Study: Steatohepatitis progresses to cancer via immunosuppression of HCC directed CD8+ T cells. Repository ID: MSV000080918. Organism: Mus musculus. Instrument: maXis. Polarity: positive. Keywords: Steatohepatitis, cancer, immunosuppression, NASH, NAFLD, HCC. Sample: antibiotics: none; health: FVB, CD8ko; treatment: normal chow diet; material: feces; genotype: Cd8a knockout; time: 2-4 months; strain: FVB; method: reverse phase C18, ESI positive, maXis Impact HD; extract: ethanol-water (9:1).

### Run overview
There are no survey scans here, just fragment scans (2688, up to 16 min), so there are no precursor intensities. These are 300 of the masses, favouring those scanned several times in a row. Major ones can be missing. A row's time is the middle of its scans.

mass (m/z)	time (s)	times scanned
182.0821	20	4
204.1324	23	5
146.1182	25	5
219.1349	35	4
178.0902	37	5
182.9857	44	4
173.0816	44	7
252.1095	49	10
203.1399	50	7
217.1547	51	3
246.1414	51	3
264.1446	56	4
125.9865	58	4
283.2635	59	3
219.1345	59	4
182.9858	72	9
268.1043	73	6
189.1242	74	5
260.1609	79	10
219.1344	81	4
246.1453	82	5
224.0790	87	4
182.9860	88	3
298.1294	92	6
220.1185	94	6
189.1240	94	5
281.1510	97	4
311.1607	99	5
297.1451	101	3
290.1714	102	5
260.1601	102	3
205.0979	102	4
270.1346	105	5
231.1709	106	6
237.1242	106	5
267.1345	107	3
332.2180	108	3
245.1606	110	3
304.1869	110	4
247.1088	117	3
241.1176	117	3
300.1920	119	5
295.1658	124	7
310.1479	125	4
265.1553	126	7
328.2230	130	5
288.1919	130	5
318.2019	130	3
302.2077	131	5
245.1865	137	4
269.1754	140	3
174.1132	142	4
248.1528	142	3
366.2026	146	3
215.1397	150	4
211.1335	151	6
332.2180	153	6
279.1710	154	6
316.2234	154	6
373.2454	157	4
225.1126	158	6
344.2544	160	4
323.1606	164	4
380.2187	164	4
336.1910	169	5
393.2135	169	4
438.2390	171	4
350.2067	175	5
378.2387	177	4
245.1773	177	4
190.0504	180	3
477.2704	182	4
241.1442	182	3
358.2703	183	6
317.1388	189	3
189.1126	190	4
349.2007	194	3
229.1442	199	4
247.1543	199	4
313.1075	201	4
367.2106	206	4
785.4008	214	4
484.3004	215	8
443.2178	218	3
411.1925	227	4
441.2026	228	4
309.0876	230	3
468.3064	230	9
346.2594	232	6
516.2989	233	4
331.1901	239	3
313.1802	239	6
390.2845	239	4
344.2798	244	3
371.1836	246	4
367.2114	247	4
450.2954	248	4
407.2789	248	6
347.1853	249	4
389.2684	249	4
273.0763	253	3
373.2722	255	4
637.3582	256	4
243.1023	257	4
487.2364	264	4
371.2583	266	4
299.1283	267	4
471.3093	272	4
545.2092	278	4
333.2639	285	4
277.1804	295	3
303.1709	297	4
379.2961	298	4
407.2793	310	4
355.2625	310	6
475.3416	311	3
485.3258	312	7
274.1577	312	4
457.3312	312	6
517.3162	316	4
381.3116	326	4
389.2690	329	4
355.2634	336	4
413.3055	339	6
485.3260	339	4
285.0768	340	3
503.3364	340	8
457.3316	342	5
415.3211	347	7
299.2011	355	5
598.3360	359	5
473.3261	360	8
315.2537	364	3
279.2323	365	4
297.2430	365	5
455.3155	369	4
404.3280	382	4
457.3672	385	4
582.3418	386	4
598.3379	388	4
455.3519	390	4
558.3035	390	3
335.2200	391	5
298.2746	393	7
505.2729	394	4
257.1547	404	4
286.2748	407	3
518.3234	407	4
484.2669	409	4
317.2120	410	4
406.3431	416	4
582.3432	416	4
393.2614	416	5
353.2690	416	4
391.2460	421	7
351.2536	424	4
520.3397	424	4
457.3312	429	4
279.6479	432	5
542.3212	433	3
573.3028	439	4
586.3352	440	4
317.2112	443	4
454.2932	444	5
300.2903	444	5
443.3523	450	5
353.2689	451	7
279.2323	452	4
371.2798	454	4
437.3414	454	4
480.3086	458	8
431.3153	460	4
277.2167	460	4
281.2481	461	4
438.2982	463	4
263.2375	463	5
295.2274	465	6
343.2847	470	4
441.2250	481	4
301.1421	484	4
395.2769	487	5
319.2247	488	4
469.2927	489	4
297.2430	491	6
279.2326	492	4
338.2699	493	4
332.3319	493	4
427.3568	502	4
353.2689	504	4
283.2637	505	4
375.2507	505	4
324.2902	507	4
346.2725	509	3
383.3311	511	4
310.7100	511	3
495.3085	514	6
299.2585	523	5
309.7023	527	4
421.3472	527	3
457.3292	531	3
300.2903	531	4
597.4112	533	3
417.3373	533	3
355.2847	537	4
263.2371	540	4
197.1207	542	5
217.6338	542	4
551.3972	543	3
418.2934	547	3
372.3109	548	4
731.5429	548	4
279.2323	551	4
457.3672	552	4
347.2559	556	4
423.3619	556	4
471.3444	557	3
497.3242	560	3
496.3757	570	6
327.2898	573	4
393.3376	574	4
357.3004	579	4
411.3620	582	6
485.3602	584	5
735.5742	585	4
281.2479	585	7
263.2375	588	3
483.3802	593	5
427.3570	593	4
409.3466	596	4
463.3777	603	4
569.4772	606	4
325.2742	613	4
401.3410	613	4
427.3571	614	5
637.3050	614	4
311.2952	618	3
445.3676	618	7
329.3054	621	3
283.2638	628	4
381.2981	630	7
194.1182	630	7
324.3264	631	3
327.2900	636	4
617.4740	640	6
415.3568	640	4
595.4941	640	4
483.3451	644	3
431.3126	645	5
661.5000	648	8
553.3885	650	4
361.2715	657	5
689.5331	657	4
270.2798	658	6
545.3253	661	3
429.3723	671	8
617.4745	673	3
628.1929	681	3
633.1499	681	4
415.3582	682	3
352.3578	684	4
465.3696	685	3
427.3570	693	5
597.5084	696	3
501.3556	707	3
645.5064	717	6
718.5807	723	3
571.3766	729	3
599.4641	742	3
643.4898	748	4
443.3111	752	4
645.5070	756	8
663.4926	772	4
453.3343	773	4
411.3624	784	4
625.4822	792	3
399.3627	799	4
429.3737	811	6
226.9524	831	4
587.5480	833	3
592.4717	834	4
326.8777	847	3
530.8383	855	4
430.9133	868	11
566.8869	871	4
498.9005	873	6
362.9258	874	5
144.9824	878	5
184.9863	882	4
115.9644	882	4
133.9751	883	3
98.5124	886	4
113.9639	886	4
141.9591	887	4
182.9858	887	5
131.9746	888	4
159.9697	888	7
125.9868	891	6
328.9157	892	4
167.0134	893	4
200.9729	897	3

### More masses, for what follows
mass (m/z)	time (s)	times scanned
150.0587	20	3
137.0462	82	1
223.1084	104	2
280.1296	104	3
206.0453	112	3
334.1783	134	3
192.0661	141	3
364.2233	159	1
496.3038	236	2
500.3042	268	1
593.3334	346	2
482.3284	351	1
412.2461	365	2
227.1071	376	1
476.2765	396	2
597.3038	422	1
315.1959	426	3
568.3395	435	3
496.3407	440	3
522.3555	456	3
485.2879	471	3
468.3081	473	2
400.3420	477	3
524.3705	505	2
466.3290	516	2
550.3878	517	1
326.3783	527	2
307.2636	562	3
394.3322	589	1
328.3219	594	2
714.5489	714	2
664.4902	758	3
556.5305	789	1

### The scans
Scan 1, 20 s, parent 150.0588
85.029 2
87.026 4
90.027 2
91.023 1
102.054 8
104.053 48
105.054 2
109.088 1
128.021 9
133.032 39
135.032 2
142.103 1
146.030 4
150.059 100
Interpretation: Likely Methionine, CSCCC(N)C(=O)O (C5H11NO2S, [M+H]+). (p = 0.88). Likely class: Carboxylic acids and derivatives.
Structure candidates for C5H11NO2S [M+H]+, most likely first:
  Methionine, CSCCC(N)C(=O)O: 88%
  none of these: 12%
Peak formulas, by exact mass:
  m/z 150.059 C5H12NO2S+ precursor
  m/z 133.032 C5H9O2S+
  m/z 104.053 C4H10NS+
  m/z 102.054 C4H8NO2+
  m/z 87.026 C4H7S+
  m/z 85.029 C4H5O2+

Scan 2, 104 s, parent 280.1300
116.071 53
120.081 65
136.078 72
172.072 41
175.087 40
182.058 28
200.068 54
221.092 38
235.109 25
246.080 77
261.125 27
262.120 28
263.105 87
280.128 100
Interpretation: Tentatively asparaginyl-phenylalanine, NC(=O)CC(N)C(=O)NC(Cc1ccccc1)C(=O)O or a related isomer (C13H17N3O4, [M+H]+).

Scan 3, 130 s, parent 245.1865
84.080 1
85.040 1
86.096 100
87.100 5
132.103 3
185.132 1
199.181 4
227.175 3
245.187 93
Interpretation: C12H24N2O3, seen as [M+H]+. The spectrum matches Leucylleucine, N(C(=O)C(N)CC(C)C)C(CC(C)C)C(=O)O (MSI level 2). The spectrum does not separate it from H-Leu-Ile-OH (CCC(C)C(NC(=O)C(N)CC(C)C)C(=O)O). Compound class: Organic acids and derivatives / Carboxylic acids and derivatives.
Peak formulas, by exact mass:
  m/z 245.187 C12H25N2O3+ precursor
  m/z 227.175 C12H23N2O2+
  m/z 199.181 C11H23N2O+
  m/z 132.103 C6H14NO2+
  m/z 86.096 C5H12N+

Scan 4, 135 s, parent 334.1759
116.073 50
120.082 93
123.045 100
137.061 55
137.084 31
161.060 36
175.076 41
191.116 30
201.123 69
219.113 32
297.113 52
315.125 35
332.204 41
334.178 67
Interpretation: Tentatively Ala-Pro-Phe, CC(N)C(=O)N1CCCC1C(=O)NC(Cc1ccccc1)C(=O)O or a related isomer (C17H23N3O4, [M+H]+). A better scan would help confirm this. (p = 0.64).
Peak formulas, by exact mass:
  m/z 334.178 C17H24N3O4+ precursor
  m/z 219.113 C12H15N2O2+
  m/z 201.123 C9H17N2O3+
  m/z 175.076 C11H11O2+
  m/z 161.060 C10H9O2+
  m/z 137.084 C8H11NO+•
  m/z 137.061 C8H9O2+
  m/z 123.045 C7H7O2+
  m/z 120.082 C8H10N+

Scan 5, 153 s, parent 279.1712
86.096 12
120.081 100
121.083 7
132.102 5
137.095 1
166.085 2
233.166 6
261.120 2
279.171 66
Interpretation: C15H22N2O3, seen as [M+H]+. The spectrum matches H-Phe-Leu-OH, CC(C)CC(NC(=O)C(N)Cc1ccccc1)C(=O)O (MSI level 2). The isomer Phenylalanylisoleucine (CCC(C)C(NC(=O)C(N)Cc1ccccc1)C(=O)O) fits about as well. (Organic acids and derivatives > Carboxylic acids and derivatives).
Peak formulas, by exact mass:
  m/z 279.171 C15H23N2O3+ precursor
  m/z 233.166 C14H21N2O+
  m/z 132.102 C6H14NO2+
  m/z 120.081 C8H10N+
  m/z 86.096 C5H12N+

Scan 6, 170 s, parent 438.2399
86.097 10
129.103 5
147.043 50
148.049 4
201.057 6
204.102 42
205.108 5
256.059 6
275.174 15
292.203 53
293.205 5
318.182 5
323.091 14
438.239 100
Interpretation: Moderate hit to Dicoumaroyl Spermidine, O=C(C=Cc1ccc(O)cc1)NCCCNCCCCNC(=O)C=Cc1ccc(O)cc1; C25H31N3O4 as [M+H]+. The formula is firmer than the structure. (Benzenoids / Benzene and substituted derivatives).
Peak formulas, by exact mass:
  m/z 438.239 C25H32N3O4+ precursor
  m/z 318.182 C17H24N3O3+
  m/z 292.203 C16H26N3O2+
  m/z 275.174 C16H23N2O2+
  m/z 204.102 C12H14NO2+
  m/z 147.043 C9H7O2+

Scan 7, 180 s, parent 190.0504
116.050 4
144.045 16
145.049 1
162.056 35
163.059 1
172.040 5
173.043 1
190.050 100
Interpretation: C10H7NO3, [M+H]+: Kynurenic acid or an isomer (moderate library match). O=C(O)c1cc(O)c2ccccc2n1. Compound class: Organoheterocyclic compounds > Quinolines and derivatives.
Peak formulas, by exact mass:
  m/z 190.050 C10H8NO3+ precursor
  m/z 172.040 C10H6NO2+
  m/z 162.056 C9H8NO2+
  m/z 144.045 C9H6NO+
  m/z 116.050 C8H6N+

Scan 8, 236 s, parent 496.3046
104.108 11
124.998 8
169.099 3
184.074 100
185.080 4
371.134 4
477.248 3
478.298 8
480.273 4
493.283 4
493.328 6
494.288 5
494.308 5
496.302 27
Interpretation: A weak lead: PC 15:0, C23H46NO8P, [M+H]+. (p = 0.90).
Peak formulas, by exact mass:
  m/z 496.302 C23H47NO8P+ precursor
  m/z 184.074 C5H15NO4P+
  m/z 104.108 C5H14NO+

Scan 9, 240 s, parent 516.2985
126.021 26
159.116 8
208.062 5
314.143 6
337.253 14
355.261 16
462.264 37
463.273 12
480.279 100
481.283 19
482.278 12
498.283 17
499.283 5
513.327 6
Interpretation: Formula C26H45NO7S, ion [M+H]+. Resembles taurohyocholic acid (CC(CCC(=O)NCCS(=O)(=O)O)C1CCC2C3C(O)C(O)C4CC(O)CCC4(C)C3CCC12C) but not peak for peak; possibly an isomer. (Lipids and lipid-like molecules > Steroids and steroid derivatives).
Peak formulas, by exact mass:
  m/z 480.279 C26H42NO5S+
  m/z 463.273 C23H43O7S+
  m/z 337.253 C24H33O+
  m/z 126.021 C2H8NO3S+

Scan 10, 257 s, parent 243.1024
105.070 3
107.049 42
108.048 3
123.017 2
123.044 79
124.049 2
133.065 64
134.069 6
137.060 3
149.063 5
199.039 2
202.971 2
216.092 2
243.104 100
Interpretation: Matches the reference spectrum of Equol. Formula C15H14O3, ion [M+H]+, structure Oc1ccc(C2COc3cc(O)ccc3C2)cc1. Isomers are not excluded. Compound class: Isoflavonoids.
Peak formulas, by exact mass:
  m/z 243.104 C15H15O3+ precursor
  m/z 137.060 C8H9O2+
  m/z 133.065 C9H9O+
  m/z 123.044 C7H7O2+
  m/z 107.049 C7H7O+ hydroxybenzyl
  m/z 105.070 C8H9+

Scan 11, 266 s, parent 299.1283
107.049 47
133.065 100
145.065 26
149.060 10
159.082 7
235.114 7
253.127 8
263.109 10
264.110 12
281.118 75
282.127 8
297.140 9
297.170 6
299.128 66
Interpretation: Formula C18H18O4, ion [M+H]+. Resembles Enterolactone (O=C1OCC(Cc2cccc(O)c2)C1Cc1cccc(O)c1) but not peak for peak; possibly an isomer. Belongs to Furanoid lignans.
Peak formulas, by exact mass:
  m/z 299.128 C18H19O4+ precursor
  m/z 281.118 C18H17O3+
  m/z 263.109 C18H15O2+
  m/z 149.060 C9H9O2+
  m/z 145.065 C10H9O+
  m/z 133.065 C9H9O+
  m/z 107.049 C7H7O+

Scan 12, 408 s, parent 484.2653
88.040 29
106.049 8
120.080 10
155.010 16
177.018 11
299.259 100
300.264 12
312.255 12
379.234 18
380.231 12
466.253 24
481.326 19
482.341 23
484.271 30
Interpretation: Likely the lipid LPS 15:0 (C21H42NO9P, [M+H]+). (p = 0.75).
Peak formulas, by exact mass:
  m/z 484.271 C21H43NO9P+ precursor
  m/z 312.255 C18H34NO3+
  m/z 299.259 C18H35O3+
  m/z 177.018 C9H5O4+
  m/z 155.010 C3H8O5P+
  m/z 120.080 C8H10N+
  m/z 106.049 C3H8NO3+
  m/z 88.040 C3H6NO2+

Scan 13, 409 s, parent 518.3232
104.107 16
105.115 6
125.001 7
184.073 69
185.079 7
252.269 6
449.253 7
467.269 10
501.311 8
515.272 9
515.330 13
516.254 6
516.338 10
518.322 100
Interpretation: Level 3: LPC 18:3 | C26H48NO7P | [M+H]+. The chain is known only by its carbons and double bonds.
Peak formulas, by exact mass:
  m/z 518.322 C26H49NO7P+ precursor
  m/z 252.269 C17H34N+
  m/z 184.073 C5H15NO4P+
  m/z 125.001 C2H6O4P+
  m/z 104.107 C5H14NO+

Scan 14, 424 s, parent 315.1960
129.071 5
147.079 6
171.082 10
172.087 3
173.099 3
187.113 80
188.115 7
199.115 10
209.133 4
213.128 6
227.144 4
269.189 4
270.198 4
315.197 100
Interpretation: [M+H]+ of 1,4a-dimethyl-9-oxo-7-propan-2-yl-3,4,10,10a-tetrahydro-2H-phenanthrene-1-carboxylic acid (C20H26O3); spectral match. CC(C)c1ccc2c(c1)C(=O)CC1C(C)(C(=O)O)CCCC21C. (Lipids and lipid-like molecules > Prenol lipids).
Peak formulas, by exact mass:
  m/z 315.197 C20H27O3+ precursor
  m/z 269.189 C19H25O+
  m/z 227.144 C16H19O+
  m/z 213.128 C15H17O+
  m/z 209.133 C16H17+
  m/z 187.113 C13H15O+
  m/z 171.082 C12H11O+
  m/z 129.071 C10H9+

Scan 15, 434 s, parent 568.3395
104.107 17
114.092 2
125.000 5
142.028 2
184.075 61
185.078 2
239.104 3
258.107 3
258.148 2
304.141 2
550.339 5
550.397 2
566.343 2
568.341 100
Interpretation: Lipid: LPC 22:6 (C30H50NO7P, [M+H]+). Double-bond position and branching are not determined.
Peak formulas, by exact mass:
  m/z 568.341 C30H51NO7P+ precursor
  m/z 239.104 C9H20O5P+
  m/z 184.075 C12H10NO+
  m/z 125.000 C2H6O4P+
  m/z 114.092 C6H12NO+
  m/z 104.107 C5H14NO+

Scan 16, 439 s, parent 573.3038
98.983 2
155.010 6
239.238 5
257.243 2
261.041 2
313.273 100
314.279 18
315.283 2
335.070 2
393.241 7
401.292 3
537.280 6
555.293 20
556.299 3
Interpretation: Likely the lipid LPI 16:0 (C25H49O12P, [M+H]+). (p = 0.87).
Peak formulas, by exact mass:
  m/z 555.293 C25H48O11P+
  m/z 537.280 C25H46O10P+
  m/z 393.241 C19H38O6P+
  m/z 313.273 C19H37O3+
  m/z 239.238 C16H31O+
  m/z 155.010 C3H8O5P+

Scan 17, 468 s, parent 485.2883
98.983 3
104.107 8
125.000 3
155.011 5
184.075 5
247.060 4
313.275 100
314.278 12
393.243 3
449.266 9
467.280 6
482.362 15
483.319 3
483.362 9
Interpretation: [M+H]+ of C22H45O9P. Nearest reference: LPG 16:0; the fit is partial. Compound class: lysophosphatidylglycerol.
Peak formulas, by exact mass:
  m/z 449.266 C22H42O7P+
  m/z 393.243 C19H38O6P+
  m/z 313.275 C19H37O3+
  m/z 155.011 C3H8O5P+

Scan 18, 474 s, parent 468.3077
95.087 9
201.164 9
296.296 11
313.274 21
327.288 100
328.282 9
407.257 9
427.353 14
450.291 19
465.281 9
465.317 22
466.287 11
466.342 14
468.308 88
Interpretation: lysophosphatidylethanolamine; LPE 17:0; C22H46NO7P; [M+H]+.
Peak formulas, by exact mass:
  m/z 468.308 C22H47NO7P+ precursor
  m/z 407.257 C20H40O6P+
  m/z 327.288 C20H39O3+
  m/z 313.274 C19H37O3+
  m/z 296.296 C19H38NO+
  m/z 201.164 C15H21+
  m/z 95.087 C7H11+

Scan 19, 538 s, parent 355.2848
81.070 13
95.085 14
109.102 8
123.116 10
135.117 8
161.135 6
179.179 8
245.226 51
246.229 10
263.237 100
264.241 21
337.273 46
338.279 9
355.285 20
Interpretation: MG 18:2, C21H38O4, [M+H]+ (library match). Double-bond position and branching are not determined. Class: monoacylglycerol.
Peak formulas, by exact mass:
  m/z 355.285 C21H39O4+ precursor
  m/z 337.273 C21H37O3+
  m/z 263.237 C18H31O+
  m/z 245.226 C18H29+
  m/z 179.179 C13H23+
  m/z 135.117 C10H15+
  m/z 123.116 C9H15+
  m/z 109.102 C8H13+
  m/z 95.085 C7H11+
  m/z 81.070 C6H9+

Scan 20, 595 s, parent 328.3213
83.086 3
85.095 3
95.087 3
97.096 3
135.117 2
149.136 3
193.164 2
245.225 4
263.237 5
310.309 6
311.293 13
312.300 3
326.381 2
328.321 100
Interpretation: Tentatively NAE 18:0, CCCCCCCCCCCCCCCCCC(=O)NCCO or a related isomer (C20H41NO2, [M+H]+).

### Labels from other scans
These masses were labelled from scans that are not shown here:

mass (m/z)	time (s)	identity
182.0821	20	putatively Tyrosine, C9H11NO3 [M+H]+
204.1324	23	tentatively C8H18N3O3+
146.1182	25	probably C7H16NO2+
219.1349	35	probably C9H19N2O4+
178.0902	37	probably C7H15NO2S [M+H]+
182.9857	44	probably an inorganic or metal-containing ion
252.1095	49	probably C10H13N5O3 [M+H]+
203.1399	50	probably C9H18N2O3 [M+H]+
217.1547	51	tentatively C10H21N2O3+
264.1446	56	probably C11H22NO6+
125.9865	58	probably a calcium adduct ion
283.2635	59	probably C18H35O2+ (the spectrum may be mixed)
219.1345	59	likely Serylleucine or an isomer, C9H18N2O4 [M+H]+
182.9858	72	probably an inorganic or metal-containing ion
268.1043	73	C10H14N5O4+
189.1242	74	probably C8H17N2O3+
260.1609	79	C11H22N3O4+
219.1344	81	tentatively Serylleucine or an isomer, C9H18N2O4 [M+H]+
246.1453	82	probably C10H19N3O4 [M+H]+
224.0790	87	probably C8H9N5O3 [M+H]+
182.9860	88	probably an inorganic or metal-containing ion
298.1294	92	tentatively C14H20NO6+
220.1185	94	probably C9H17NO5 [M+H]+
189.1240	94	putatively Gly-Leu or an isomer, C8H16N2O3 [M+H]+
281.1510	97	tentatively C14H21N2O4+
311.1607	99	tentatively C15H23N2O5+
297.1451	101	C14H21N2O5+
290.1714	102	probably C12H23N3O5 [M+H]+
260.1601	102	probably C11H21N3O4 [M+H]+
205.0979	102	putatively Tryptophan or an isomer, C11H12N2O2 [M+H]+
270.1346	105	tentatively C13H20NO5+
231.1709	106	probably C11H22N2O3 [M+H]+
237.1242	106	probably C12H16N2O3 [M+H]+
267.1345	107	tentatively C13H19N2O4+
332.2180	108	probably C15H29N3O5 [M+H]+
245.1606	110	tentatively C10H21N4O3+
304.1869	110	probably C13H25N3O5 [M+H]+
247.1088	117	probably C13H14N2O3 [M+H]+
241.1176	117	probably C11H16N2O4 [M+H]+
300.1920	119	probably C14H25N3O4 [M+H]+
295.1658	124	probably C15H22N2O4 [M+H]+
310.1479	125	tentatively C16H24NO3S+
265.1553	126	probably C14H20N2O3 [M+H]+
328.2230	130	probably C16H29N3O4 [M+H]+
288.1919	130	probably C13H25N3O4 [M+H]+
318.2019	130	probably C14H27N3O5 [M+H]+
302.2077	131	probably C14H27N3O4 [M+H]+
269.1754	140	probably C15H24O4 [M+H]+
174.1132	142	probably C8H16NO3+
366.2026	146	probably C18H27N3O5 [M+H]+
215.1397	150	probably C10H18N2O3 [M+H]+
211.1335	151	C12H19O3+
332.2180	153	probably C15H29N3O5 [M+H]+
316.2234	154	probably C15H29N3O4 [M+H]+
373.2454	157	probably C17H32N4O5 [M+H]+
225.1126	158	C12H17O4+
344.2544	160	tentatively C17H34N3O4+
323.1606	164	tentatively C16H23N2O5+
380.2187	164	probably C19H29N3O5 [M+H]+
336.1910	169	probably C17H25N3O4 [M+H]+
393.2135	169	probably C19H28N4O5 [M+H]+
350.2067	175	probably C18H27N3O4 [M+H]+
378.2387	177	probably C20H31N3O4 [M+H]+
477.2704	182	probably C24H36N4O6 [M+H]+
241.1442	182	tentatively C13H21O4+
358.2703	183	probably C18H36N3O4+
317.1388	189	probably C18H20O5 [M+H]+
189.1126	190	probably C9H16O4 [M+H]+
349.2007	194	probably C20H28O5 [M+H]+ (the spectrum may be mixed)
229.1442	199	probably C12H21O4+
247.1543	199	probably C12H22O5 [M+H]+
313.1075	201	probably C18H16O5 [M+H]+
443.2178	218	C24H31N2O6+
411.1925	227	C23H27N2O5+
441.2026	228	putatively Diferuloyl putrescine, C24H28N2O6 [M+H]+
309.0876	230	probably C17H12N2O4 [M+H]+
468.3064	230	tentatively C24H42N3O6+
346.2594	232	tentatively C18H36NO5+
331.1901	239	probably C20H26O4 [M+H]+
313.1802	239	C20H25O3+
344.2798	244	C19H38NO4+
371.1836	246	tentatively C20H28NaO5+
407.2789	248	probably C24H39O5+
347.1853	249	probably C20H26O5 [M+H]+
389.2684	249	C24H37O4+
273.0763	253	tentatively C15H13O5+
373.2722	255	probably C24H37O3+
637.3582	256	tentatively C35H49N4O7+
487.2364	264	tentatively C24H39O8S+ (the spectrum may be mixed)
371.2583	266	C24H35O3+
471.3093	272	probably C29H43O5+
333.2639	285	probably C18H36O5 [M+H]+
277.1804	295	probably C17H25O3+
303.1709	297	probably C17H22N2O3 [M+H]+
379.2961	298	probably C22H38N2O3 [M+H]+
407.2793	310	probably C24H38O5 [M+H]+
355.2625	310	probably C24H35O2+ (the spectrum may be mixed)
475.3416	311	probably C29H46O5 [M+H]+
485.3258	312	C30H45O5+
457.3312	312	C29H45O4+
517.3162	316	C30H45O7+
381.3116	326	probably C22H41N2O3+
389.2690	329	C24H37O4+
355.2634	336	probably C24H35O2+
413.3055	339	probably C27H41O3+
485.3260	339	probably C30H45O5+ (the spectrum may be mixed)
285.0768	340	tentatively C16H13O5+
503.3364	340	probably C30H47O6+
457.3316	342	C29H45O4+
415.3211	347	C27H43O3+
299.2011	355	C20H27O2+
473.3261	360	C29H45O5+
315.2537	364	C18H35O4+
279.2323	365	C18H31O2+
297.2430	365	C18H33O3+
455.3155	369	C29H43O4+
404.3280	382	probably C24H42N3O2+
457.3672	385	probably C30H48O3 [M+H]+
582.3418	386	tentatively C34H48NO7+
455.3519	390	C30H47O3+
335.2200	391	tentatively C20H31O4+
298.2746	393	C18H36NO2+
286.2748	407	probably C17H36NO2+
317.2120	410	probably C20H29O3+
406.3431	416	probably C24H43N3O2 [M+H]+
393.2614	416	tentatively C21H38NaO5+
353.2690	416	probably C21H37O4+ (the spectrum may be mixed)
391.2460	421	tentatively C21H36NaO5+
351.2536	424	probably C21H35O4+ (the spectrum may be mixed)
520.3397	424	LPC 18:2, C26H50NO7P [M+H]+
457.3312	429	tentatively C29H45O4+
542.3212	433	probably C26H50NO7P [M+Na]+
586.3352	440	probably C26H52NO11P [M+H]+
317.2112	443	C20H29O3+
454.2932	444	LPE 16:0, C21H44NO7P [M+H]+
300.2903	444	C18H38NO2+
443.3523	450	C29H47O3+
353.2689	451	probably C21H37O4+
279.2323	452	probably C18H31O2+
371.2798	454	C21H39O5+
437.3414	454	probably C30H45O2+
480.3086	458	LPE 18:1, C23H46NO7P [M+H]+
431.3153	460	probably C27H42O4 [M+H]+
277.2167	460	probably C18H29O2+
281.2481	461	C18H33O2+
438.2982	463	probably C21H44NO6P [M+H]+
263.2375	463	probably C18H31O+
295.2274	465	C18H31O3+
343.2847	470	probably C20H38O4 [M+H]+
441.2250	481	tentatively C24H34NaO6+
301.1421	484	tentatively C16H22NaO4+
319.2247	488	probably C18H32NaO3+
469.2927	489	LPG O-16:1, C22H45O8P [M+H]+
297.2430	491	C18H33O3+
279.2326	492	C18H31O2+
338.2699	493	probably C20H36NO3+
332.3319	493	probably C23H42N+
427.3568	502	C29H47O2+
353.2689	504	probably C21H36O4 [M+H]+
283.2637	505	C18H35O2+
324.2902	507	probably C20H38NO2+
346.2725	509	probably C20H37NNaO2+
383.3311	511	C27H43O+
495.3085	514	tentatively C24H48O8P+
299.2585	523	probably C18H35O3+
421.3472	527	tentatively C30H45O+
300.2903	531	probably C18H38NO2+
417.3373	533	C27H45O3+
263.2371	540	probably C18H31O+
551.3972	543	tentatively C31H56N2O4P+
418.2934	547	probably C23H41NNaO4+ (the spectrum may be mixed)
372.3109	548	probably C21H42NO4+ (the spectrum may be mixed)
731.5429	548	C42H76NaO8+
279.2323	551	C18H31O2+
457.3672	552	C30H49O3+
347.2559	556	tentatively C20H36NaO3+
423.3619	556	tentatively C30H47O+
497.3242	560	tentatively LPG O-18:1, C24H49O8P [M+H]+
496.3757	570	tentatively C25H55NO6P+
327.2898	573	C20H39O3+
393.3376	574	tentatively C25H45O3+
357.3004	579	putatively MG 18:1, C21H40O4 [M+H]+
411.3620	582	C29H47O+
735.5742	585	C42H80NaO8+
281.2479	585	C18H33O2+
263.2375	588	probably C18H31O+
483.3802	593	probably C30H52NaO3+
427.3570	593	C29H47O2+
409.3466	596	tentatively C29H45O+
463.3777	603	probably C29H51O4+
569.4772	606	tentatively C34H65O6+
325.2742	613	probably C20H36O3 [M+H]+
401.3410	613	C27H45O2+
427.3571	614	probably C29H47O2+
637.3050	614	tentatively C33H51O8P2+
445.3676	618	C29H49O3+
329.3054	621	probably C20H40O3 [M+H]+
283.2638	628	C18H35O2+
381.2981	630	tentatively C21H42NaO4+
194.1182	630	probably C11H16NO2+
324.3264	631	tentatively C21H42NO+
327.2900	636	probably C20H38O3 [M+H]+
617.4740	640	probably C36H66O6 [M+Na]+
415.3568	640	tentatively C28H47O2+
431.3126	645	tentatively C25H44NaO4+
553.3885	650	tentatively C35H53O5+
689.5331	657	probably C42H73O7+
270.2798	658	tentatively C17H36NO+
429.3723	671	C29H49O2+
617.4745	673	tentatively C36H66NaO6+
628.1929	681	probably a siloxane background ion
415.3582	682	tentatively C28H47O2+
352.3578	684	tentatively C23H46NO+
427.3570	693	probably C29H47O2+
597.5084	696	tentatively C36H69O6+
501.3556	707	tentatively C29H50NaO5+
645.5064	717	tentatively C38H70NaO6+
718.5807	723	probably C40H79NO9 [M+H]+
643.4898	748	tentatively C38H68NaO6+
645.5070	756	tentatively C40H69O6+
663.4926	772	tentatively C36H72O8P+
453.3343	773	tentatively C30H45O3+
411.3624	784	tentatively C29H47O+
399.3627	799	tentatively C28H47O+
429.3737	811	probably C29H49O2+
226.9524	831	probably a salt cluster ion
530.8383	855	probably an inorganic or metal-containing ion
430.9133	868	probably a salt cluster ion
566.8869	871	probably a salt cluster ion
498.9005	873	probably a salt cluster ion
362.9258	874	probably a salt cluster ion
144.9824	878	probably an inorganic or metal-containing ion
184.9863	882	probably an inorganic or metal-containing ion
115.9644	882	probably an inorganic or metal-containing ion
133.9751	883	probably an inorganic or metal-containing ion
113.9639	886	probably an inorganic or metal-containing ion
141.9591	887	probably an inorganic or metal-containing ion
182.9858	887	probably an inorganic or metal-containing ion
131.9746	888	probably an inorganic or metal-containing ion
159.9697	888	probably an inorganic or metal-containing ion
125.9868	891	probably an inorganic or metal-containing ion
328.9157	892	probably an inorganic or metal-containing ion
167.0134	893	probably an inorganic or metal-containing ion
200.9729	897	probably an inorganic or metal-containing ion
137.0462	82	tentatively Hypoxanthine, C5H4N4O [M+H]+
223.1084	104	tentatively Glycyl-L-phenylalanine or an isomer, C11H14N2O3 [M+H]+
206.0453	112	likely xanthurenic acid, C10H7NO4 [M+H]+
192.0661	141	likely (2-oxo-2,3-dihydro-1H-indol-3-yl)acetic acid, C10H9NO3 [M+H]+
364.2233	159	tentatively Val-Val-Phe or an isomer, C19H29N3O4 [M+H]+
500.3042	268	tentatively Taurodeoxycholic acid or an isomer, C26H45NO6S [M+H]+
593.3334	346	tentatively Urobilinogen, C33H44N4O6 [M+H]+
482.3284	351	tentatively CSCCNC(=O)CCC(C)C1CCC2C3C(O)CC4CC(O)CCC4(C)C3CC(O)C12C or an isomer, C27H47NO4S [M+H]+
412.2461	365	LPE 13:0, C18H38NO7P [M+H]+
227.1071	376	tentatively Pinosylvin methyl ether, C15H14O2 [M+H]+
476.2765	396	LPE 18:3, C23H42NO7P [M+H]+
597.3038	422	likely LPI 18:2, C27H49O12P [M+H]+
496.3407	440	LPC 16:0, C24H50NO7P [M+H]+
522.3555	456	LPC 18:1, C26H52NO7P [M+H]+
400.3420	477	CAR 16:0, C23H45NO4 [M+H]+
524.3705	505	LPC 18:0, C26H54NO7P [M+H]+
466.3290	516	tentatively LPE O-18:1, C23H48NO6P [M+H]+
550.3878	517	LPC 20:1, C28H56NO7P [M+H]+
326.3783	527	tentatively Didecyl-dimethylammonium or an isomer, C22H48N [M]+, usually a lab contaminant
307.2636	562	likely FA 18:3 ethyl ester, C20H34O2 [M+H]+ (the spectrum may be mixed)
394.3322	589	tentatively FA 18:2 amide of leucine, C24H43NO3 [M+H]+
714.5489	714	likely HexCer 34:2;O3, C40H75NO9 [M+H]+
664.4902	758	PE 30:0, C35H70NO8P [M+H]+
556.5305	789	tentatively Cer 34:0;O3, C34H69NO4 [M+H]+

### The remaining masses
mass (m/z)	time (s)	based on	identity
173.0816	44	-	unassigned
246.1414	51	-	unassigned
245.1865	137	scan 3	putatively Leucylleucine or an isomer, C12H24N2O3 [M+H]+
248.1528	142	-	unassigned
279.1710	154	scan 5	putatively H-Phe-Leu-OH or an isomer, C15H22N2O3 [M+H]+
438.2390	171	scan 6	tentatively Dicoumaroyl Spermidine or an isomer, C25H31N3O4 [M+H]+
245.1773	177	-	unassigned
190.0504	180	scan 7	tentatively Kynurenic acid or an isomer, C10H7NO3 [M+H]+
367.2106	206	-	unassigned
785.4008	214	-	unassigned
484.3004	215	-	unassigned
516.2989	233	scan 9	tentatively taurohyocholic acid or an isomer, C26H45NO7S [M+H]+
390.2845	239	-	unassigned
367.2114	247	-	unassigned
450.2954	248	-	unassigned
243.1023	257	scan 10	putatively Equol, C15H14O3 [M+H]+
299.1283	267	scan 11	tentatively Enterolactone or an isomer, C18H18O4 [M+H]+
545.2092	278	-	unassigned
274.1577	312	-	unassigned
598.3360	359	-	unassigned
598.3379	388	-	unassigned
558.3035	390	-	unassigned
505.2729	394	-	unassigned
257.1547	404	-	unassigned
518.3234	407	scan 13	LPC 18:3, C26H48NO7P [M+H]+
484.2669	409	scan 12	likely LPS 15:0, C21H42NO9P [M+H]+
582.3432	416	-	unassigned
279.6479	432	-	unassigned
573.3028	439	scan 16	likely LPI 16:0, C25H49O12P [M+H]+
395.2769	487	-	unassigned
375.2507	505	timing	probably [M+Na]+ of the molecule that gives 353.2689 (C21H36O4)
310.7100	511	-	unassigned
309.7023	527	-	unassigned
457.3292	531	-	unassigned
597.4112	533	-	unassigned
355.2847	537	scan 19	putatively MG 18:2, C21H38O4 [M+H]+
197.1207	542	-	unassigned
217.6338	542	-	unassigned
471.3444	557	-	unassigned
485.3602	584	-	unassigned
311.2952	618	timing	probably [M+H-H2O]+ of the molecule that gives 329.3054 (C20H40O3)
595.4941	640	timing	probably [M+H]+ of the molecule that gives 617.4740 (C36H66O6)
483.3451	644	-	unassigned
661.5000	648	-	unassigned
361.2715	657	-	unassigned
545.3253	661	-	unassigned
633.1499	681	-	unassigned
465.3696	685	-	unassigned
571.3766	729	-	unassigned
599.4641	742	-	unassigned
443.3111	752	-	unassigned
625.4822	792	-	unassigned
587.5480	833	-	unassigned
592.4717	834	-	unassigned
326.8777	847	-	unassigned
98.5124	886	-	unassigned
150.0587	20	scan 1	likely Methionine, C5H11NO2S [M+H]+
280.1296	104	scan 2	tentatively asparaginyl-phenylalanine or an isomer, C13H17N3O4 [M+H]+
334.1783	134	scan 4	tentatively Ala-Pro-Phe or an isomer, C17H23N3O4 [M+H]+
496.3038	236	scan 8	tentatively PC 15:0, C23H46NO8P [M+H]+
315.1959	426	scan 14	putatively 1,4a-dimethyl-9-oxo-7-propan-2-yl-3,4,10,10a-tetrahydro-2H-phenanthrene-1-carboxylic acid, C20H26O3 [M+H]+
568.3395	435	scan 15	LPC 22:6, C30H50NO7P [M+H]+
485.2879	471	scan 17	tentatively LPG 16:0 or an isomer, C22H45O9P [M+H]+
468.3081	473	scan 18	LPE 17:0, C22H46NO7P [M+H]+
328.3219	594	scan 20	tentatively NAE 18:0 or an isomer, C20H41NO2 [M+H]+

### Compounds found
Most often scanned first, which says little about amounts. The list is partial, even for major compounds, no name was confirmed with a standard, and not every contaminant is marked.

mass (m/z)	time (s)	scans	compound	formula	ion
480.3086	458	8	LPE 18:1	C23H46NO7P	[M+H]+
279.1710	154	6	putatively H-Phe-Leu-OH or an isomer	C15H22N2O3	[M+H]+
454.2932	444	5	LPE 16:0	C21H44NO7P	[M+H]+
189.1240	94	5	putatively Gly-Leu or an isomer	C8H16N2O3	[M+H]+
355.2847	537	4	putatively MG 18:2	C21H38O4	[M+H]+
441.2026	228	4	putatively Diferuloyl putrescine	C24H28N2O6	[M+H]+
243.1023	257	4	putatively Equol	C15H14O3	[M+H]+
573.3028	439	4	likely LPI 16:0	C25H49O12P	[M+H]+
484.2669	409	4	likely LPS 15:0	C21H42NO9P	[M+H]+
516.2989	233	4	tentatively taurohyocholic acid or an isomer	C26H45NO7S	[M+H]+
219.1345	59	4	likely Serylleucine or an isomer	C9H18N2O4	[M+H]+
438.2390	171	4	tentatively Dicoumaroyl Spermidine or an isomer	C25H31N3O4	[M+H]+
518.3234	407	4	LPC 18:3	C26H48NO7P	[M+H]+
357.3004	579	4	putatively MG 18:1	C21H40O4	[M+H]+
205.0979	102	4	putatively Tryptophan or an isomer	C11H12N2O2	[M+H]+
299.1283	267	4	tentatively Enterolactone or an isomer	C18H18O4	[M+H]+
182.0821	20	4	putatively Tyrosine	C9H11NO3	[M+H]+
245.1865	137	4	putatively Leucylleucine or an isomer	C12H24N2O3	[M+H]+
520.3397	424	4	LPC 18:2	C26H50NO7P	[M+H]+
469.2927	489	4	LPG O-16:1	C22H45O8P	[M+H]+
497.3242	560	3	tentatively LPG O-18:1	C24H49O8P	[M+H]+
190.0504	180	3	tentatively Kynurenic acid or an isomer	C10H7NO3	[M+H]+
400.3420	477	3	CAR 16:0	C23H45NO4	[M+H]+
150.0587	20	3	likely Methionine	C5H11NO2S	[M+H]+
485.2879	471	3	tentatively LPG 16:0 or an isomer	C22H45O9P	[M+H]+
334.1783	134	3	tentatively Ala-Pro-Phe or an isomer	C17H23N3O4	[M+H]+
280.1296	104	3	tentatively asparaginyl-phenylalanine or an isomer	C13H17N3O4	[M+H]+
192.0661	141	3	likely (2-oxo-2,3-dihydro-1H-indol-3-yl)acetic acid	C10H9NO3	[M+H]+
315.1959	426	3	putatively 1,4a-dimethyl-9-oxo-7-propan-2-yl-3,4,10,10a-tetrahydro-2H-phenanthrene-1-carboxylic acid	C20H26O3	[M+H]+
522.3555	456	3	LPC 18:1	C26H52NO7P	[M+H]+
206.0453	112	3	likely xanthurenic acid	C10H7NO4	[M+H]+
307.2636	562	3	likely FA 18:3 ethyl ester (the spectrum may be mixed)	C20H34O2	[M+H]+
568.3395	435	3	LPC 22:6	C30H50NO7P	[M+H]+
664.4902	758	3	PE 30:0	C35H70NO8P	[M+H]+
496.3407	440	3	LPC 16:0	C24H50NO7P	[M+H]+
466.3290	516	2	tentatively LPE O-18:1	C23H48NO6P	[M+H]+
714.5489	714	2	likely HexCer 34:2;O3	C40H75NO9	[M+H]+
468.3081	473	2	LPE 17:0	C22H46NO7P	[M+H]+
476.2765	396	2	LPE 18:3	C23H42NO7P	[M+H]+
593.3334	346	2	tentatively Urobilinogen	C33H44N4O6	[M+H]+
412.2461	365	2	LPE 13:0	C18H38NO7P	[M+H]+
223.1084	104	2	tentatively Glycyl-L-phenylalanine or an isomer	C11H14N2O3	[M+H]+
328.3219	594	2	tentatively NAE 18:0 or an isomer	C20H41NO2	[M+H]+
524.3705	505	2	LPC 18:0	C26H54NO7P	[M+H]+
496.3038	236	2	tentatively PC 15:0	C23H46NO8P	[M+H]+
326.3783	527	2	tentatively Didecyl-dimethylammonium or an isomer, usually a lab contaminant	C22H48N	[M]+
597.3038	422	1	likely LPI 18:2	C27H49O12P	[M+H]+
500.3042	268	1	tentatively Taurodeoxycholic acid or an isomer	C26H45NO6S	[M+H]+
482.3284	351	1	tentatively CSCCNC(=O)CCC(C)C1CCC2C3C(O)CC4CC(O)CCC4(C)C3CC(O)C12C or an isomer	C27H47NO4S	[M+H]+
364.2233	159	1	tentatively Val-Val-Phe or an isomer	C19H29N3O4	[M+H]+
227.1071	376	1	tentatively Pinosylvin methyl ether	C15H14O2	[M+H]+
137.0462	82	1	tentatively Hypoxanthine	C5H4N4O	[M+H]+
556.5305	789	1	tentatively Cer 34:0;O3	C34H69NO4	[M+H]+
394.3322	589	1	tentatively FA 18:2 amide of leucine	C24H43NO3	[M+H]+
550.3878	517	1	LPC 20:1	C28H56NO7P	[M+H]+